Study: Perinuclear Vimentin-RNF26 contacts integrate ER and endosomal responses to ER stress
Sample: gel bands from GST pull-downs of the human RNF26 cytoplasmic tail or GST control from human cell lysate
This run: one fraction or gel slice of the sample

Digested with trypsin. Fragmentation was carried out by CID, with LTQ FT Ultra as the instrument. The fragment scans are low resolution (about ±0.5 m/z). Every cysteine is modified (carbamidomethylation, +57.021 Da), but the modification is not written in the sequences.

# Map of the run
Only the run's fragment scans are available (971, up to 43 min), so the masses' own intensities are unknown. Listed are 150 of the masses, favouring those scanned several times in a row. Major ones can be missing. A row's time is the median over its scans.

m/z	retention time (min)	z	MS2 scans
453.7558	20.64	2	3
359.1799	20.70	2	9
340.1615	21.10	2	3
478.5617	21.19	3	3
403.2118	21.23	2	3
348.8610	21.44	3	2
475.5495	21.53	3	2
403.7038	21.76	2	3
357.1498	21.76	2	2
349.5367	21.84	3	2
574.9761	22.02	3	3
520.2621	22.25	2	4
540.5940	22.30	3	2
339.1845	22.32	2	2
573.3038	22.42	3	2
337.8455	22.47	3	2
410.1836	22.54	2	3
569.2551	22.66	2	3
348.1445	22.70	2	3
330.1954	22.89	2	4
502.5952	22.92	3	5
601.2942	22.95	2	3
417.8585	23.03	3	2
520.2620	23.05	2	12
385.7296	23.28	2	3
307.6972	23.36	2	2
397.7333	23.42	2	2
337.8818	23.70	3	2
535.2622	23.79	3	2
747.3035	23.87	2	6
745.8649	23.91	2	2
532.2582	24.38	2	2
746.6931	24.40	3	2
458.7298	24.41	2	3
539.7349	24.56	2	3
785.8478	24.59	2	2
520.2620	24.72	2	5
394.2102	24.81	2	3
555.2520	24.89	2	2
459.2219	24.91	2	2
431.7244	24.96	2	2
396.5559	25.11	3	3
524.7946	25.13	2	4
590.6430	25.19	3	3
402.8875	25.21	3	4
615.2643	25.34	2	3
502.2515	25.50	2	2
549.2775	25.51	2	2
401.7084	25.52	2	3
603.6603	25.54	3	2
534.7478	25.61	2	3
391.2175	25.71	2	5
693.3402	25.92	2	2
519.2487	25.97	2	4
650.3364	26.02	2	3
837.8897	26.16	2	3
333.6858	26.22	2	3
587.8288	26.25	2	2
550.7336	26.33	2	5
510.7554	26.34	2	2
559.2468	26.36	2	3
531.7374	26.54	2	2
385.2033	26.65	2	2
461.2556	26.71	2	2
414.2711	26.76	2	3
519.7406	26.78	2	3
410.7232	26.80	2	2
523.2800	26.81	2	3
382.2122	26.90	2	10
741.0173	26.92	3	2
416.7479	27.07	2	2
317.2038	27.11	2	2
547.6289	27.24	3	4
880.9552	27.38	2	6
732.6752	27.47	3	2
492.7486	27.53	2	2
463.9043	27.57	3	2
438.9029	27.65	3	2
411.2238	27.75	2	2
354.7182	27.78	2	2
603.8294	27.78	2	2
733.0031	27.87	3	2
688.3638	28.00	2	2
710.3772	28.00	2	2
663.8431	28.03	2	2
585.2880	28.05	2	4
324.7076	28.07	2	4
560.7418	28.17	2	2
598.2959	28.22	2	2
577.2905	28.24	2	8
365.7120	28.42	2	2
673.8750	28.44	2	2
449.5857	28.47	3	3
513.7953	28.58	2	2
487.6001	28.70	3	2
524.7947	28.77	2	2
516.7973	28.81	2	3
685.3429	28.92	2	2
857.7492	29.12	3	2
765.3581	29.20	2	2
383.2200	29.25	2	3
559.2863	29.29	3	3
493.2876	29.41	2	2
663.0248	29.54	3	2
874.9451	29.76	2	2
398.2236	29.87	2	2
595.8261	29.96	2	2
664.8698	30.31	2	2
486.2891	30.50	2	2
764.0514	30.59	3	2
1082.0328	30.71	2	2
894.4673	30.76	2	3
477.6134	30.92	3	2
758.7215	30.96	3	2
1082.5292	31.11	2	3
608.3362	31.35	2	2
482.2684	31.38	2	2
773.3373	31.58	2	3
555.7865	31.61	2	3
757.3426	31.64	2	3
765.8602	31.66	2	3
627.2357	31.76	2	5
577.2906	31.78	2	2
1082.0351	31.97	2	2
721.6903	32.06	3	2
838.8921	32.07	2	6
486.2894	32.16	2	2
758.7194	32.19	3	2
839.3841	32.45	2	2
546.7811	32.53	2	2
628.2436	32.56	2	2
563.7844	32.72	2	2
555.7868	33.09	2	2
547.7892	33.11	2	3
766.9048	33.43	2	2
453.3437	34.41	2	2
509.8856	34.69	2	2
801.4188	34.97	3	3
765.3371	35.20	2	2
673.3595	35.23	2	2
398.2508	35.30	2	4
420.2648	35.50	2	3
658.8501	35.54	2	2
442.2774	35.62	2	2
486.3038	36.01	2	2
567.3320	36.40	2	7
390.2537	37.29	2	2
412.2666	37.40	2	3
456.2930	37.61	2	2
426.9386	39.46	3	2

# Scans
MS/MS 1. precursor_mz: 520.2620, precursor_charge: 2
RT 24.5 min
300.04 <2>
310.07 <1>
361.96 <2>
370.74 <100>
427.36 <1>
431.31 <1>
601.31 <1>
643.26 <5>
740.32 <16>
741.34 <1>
Likeliest peptide: EGIPPDQQR
Probability: 0.99
Not ruled out: n/a
From: Ubiquitin-ribosomal protein eL40 fusion protein (UBA52, P62987) (or a close relative)
Fragment assignments:
370.74 y6++
643.26 y5
740.32 y6
741.34 y6 13C

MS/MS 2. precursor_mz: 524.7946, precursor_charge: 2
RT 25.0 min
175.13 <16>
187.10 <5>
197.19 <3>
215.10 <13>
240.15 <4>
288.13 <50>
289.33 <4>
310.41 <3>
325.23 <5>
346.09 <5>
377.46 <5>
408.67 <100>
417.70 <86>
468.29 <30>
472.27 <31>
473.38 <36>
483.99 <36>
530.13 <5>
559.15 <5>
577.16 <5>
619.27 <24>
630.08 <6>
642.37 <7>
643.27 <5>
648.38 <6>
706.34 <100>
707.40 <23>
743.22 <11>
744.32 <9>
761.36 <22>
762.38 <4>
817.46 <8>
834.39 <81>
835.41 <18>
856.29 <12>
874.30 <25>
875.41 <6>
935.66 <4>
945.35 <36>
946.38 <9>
Likeliest peptide: LTQSM[Oxidation]AIIR
Probability: 0.99
Not ruled out: n/a
From: Glutathione S-transferase class-mu 26 kDa isozyme (P08515, Schistosoma japonicum)
Fragment assignments:
175.13 y1
187.10 a2
197.19 b2-H2O
215.10 b2
288.13 y2
325.23 b3-H2O
417.70 y7++
468.29 y8++
472.27 y4
559.15 b5-H2O
577.16 b5
619.27 y5
648.38 b6
706.34 y6
707.40 y6 13C
743.22 b7-H2O
761.36 b7
762.38 b7 13C
817.46 y7-NH3
834.39 y7
835.41 y7 13C
856.29 b8-H2O
874.30 b8
875.41 b8 13C

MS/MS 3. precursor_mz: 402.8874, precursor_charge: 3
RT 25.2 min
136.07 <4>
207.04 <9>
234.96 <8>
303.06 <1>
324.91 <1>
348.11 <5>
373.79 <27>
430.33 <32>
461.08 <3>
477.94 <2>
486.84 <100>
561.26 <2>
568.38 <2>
Likeliest peptide: AYLLGKEDAAR
Probability: 0.99
Not ruled out: n/a
From: Sequestosome-1 (SQSTM1, Q13501)
Fragment assignments:
136.07 Y immonium
207.04 a2
234.96 b2
348.11 b3
373.79 y7++
430.33 y8++
461.08 b4
486.84 y9++
561.26 y5
568.38 y10++

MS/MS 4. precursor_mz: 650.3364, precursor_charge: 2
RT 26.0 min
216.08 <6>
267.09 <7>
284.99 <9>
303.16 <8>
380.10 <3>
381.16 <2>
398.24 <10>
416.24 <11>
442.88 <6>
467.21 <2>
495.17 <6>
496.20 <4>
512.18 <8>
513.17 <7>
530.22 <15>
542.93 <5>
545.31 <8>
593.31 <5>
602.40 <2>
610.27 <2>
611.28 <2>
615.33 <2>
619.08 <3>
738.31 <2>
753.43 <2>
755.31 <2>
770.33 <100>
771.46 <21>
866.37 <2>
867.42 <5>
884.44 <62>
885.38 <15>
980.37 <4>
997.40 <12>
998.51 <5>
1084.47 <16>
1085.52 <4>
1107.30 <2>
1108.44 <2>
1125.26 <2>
Likeliest peptide: NTSLNPQELQR
Probability: 0.99
Not ruled out: n/a
From: RanBP-type and C3HC4-type zinc finger-containing protein 1 (RBCK1, Q9BYM8)
Fragment assignments:
216.08 b2
284.99 b3-H2O
398.24 y3-H2O or b4-H2O
416.24 y3 or b4
442.88 y7++
512.18 b5-H2O
530.22 b5
542.93 y9++
545.31 y4
593.31 y10++
610.27 b6-NH3
738.31 b7-NH3
753.43 y6-NH3
755.31 b7
770.33 y6
771.46 y6 13C
884.44 y7
885.38 y7 13C
997.40 b9 or y8
1084.47 y9
1085.52 y9 13C
1108.44 b10-NH3

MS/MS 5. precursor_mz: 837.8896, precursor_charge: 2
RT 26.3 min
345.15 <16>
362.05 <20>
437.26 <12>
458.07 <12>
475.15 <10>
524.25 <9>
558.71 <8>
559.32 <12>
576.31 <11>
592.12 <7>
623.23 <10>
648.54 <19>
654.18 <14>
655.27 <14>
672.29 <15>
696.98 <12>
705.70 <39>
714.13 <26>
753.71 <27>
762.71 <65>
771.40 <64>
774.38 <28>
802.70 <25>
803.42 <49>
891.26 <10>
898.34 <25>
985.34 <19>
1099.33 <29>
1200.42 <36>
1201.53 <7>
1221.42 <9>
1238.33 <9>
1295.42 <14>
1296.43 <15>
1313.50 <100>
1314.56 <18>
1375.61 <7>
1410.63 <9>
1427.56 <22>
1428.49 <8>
Likeliest peptide: SIVHPSYNSNTLNND
Probability: 0.99
Not ruled out: n/a
From: Serine protease 1 (PRSS1, P00760, Bos taurus), a common contaminant
Fragment assignments:
362.05 y3
437.26 b4
458.07 y4-NH3
475.15 y4
576.31 y5
771.40 b14++
891.26 y8
898.34 b8
985.34 b9
1099.33 b10
1200.42 b11
1201.53 b11 13C
1221.42 y11-NH3
1238.33 y11
1295.42 b12-H2O
1296.43 b12-NH3
1313.50 b12
1314.56 b12 13C
1375.61 y12
1410.63 b13-NH3
1427.56 b13
1428.49 b13 13C

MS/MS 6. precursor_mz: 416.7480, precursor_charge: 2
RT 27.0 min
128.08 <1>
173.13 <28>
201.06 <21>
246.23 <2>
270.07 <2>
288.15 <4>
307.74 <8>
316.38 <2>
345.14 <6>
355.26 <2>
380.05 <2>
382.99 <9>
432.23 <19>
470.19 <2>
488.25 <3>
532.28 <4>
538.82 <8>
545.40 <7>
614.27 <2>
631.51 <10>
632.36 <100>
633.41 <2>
Likeliest peptide: SISISVAR
Probability: 0.99
Not ruled out: n/a
From: Keratin, type II cytoskeletal 1 (KRT1, P04264) (or a close relative), a common contaminant
Fragment assignments:
173.13 a2
201.06 b2
246.23 y2
270.07 b3-H2O
288.15 b3
307.74 y6-H2O++
345.14 y3
432.23 y4
488.25 b5
545.40 y5
614.27 y6-H2O
632.36 y6
633.41 y6 13C

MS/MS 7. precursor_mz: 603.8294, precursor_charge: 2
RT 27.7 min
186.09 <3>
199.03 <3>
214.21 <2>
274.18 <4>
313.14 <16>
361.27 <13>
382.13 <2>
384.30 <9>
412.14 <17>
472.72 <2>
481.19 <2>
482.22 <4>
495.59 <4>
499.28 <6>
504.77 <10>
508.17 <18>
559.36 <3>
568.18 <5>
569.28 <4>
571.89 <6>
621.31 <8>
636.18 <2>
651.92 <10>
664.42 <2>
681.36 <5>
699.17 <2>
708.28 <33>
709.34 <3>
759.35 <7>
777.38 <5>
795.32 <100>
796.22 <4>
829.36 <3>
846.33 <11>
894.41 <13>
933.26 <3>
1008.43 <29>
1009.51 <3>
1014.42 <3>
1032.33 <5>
Likeliest peptide: VVNVSSIM[Oxidation]SVR
Probability: 0.99
Not ruled out: n/a
From: Carbonyl reductase [NADPH] 1 (CBR1, P16152)
Fragment assignments:
199.03 b2
274.18 y2
313.14 b3
361.27 y3
384.30 a4
412.14 b4
481.19 b5-H2O
482.22 b5-NH3
499.28 b5
504.77 y9++
508.17 y4
568.18 b6-H2O
621.31 y5
681.36 b7-H2O
708.28 y6
709.34 y6 13C
777.38 y7-H2O
795.32 y7
796.22 y7 13C
829.36 b8-NH3
846.33 b8
894.41 y8
933.26 b9
1008.43 y9
1009.51 y9 13C
1014.42 b10-H2O
1032.33 b10

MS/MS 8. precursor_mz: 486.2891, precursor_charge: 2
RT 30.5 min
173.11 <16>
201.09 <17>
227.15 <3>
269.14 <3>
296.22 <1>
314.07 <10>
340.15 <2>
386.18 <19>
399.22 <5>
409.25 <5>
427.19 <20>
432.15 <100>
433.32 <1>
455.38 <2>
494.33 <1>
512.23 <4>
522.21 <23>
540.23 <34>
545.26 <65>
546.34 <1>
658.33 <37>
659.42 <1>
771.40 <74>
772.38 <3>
Likeliest peptide: TVLLLPCR
Probability: 0.99
Not ruled out: n/a
From: E3 ubiquitin-protein ligase RNF26 (RNF26, Q9BY78)
Fragment assignments:
173.11 a2
201.09 b2
314.07 b3
386.18 y6++
399.22 a4
409.25 b4-H2O
427.19 b4
432.15 y3
433.32 y3 13C
522.21 b5-H2O
540.23 b5
545.26 y4
546.34 y4 13C
658.33 y5
659.42 y5 13C
771.40 y6
772.38 y6 13C

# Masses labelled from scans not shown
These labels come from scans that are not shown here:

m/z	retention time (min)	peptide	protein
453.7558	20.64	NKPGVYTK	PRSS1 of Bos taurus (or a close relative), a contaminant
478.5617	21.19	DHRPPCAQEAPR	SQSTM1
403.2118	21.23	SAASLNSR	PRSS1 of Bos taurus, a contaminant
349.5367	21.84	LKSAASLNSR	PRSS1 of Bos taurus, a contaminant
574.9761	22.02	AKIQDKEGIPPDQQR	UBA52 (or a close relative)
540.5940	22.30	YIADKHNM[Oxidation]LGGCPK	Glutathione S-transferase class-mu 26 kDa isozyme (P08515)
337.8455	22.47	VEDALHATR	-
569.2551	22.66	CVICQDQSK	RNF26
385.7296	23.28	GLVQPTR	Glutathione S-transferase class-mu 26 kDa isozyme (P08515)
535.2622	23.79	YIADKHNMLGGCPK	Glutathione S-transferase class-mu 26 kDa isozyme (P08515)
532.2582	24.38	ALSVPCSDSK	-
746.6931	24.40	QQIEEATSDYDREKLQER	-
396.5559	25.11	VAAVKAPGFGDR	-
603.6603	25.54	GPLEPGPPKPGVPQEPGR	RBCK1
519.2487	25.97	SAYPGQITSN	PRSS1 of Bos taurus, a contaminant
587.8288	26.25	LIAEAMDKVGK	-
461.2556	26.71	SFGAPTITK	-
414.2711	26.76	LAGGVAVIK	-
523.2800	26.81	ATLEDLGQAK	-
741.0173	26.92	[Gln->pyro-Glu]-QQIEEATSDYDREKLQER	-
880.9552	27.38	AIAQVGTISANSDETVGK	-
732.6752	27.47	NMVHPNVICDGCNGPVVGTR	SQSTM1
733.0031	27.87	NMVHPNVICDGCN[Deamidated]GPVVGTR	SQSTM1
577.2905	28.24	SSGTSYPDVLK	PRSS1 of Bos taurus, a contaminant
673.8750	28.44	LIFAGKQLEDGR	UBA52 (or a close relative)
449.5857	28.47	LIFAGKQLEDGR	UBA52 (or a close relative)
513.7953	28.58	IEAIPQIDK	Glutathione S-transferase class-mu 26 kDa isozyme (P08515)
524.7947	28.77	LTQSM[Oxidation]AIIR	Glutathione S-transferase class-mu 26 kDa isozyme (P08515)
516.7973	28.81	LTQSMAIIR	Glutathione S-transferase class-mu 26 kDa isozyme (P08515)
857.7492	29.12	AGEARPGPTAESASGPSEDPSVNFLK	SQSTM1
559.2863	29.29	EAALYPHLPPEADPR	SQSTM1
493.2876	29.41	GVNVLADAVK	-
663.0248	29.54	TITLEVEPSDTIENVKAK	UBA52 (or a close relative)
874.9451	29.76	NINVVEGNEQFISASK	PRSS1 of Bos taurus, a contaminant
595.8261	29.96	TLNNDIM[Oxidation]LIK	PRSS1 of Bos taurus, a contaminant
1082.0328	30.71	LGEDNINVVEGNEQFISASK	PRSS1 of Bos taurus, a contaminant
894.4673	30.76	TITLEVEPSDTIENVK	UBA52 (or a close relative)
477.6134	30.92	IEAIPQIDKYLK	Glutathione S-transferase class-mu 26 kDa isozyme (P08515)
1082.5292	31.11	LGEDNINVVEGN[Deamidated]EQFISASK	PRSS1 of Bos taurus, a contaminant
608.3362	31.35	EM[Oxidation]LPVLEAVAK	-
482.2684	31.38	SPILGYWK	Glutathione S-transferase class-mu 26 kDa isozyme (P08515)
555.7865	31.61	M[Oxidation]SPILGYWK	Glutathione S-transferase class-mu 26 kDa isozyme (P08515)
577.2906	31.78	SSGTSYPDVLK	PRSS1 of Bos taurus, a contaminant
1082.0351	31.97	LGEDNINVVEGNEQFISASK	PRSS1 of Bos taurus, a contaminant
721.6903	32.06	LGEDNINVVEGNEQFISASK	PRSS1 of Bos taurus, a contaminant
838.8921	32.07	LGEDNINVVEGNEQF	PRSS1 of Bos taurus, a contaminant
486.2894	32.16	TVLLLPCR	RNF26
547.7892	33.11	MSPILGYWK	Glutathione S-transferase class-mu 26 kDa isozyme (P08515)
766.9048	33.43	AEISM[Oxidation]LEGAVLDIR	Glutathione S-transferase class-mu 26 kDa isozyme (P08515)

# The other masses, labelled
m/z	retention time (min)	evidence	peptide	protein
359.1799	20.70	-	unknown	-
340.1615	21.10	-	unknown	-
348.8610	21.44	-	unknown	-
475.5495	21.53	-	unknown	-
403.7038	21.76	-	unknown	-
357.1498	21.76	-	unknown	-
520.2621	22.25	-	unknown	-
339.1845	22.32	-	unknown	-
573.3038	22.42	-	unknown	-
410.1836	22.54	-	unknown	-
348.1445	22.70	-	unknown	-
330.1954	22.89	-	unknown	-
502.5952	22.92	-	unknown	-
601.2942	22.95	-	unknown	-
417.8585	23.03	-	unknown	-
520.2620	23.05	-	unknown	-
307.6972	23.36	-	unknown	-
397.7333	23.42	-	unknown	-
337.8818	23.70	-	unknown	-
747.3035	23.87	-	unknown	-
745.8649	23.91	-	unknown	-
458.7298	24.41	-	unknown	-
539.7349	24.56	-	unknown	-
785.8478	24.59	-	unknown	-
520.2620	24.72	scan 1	EGIPPDQQR	UBA52 (or a close relative)
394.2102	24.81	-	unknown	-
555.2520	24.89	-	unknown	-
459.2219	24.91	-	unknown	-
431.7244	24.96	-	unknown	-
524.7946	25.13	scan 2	LTQSM[Oxidation]AIIR	Glutathione S-transferase class-mu 26 kDa isozyme (P08515)
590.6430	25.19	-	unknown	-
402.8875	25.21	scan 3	AYLLGKEDAAR	SQSTM1
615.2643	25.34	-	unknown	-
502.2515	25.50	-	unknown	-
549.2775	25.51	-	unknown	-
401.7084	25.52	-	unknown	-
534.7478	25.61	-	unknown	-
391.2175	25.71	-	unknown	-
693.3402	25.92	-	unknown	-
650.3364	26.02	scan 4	NTSLNPQELQR	RBCK1
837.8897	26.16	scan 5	SIVHPSYNSNTLNND	PRSS1 of Bos taurus, a contaminant
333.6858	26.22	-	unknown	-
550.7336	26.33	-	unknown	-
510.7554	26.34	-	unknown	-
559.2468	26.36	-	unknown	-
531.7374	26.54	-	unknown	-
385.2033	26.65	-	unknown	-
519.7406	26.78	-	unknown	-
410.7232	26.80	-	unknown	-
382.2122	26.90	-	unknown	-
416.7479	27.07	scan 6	SISISVAR	KRT1 (or a close relative), a contaminant
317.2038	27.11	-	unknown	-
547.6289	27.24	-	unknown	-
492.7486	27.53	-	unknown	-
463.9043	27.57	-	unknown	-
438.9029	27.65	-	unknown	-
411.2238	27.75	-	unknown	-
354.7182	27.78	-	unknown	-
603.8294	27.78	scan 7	VVNVSSIM[Oxidation]SVR	CBR1
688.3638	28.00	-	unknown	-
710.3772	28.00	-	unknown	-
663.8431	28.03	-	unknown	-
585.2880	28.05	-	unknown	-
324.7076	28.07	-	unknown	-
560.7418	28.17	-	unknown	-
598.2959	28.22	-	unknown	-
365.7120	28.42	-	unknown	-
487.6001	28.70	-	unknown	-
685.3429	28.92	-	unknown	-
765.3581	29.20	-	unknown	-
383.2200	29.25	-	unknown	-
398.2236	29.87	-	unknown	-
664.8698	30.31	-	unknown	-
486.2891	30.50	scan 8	TVLLLPCR	RNF26
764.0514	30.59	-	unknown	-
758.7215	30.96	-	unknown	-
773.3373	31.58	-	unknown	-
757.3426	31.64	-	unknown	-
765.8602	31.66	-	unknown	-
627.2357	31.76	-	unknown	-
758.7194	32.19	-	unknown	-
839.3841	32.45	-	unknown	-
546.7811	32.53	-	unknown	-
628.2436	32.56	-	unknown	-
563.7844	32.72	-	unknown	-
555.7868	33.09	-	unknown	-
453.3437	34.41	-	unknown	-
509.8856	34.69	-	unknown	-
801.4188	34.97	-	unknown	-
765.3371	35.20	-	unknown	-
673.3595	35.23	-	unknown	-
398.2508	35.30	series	likely a PEG-type polymer or detergent, one of a series with steps of C2H4O	-
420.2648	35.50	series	likely a PEG-type polymer or detergent, one of a series with steps of C2H4O	-
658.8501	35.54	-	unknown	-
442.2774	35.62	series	likely a PEG-type polymer or detergent, one of a series with steps of C2H4O	-
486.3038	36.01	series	likely a PEG-type polymer or detergent, one of a series with steps of C2H4O	-
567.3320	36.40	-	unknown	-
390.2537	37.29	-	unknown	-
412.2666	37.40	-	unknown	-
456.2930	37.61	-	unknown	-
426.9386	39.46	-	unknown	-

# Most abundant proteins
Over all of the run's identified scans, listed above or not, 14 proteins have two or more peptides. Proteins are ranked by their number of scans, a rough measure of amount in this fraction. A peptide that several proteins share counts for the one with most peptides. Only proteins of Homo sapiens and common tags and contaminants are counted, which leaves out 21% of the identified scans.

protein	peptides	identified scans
Ubiquitin-ribosomal protein eL40 fusion protein (UBA52, P62987) (or a close relative)	12	84
Serine protease 1 (PRSS1, P00760, Bos taurus), a common contaminant	20	65
Glutathione S-transferase class-mu 26 kDa isozyme (P08515, Schistosoma japonicum)	22	48
Sequestosome-1 (SQSTM1, Q13501)	14	30
E3 ubiquitin-protein ligase RNF26 (RNF26, Q9BY78)	9	20
RanBP-type and C3HC4-type zinc finger-containing protein 1 (RBCK1, Q9BYM8)	11	16
TOM1-like protein 2 (TOM1L2, Q6ZVM7)	9	13
Carbonyl reductase [NADPH] 1 (CBR1, P16152)	9	12
Keratin, type II cytoskeletal 1 (KRT1, P04264), a common contaminant	8	11
Kelch-like ECH-associated protein 1 (KEAP1, Q14145)	10	10
Keratin, type I cytoskeletal 9 (KRT9, P35527), a common contaminant	4	4
Glutathione S-transferase P (GSTP1, P09211)	4	4
ATP-dependent zinc metalloprotease YME1L1 (YME1L1, Q96TA2)	3	3
Coiled-coil domain-containing protein 50 (CCDC50, Q8IVM0)	2	2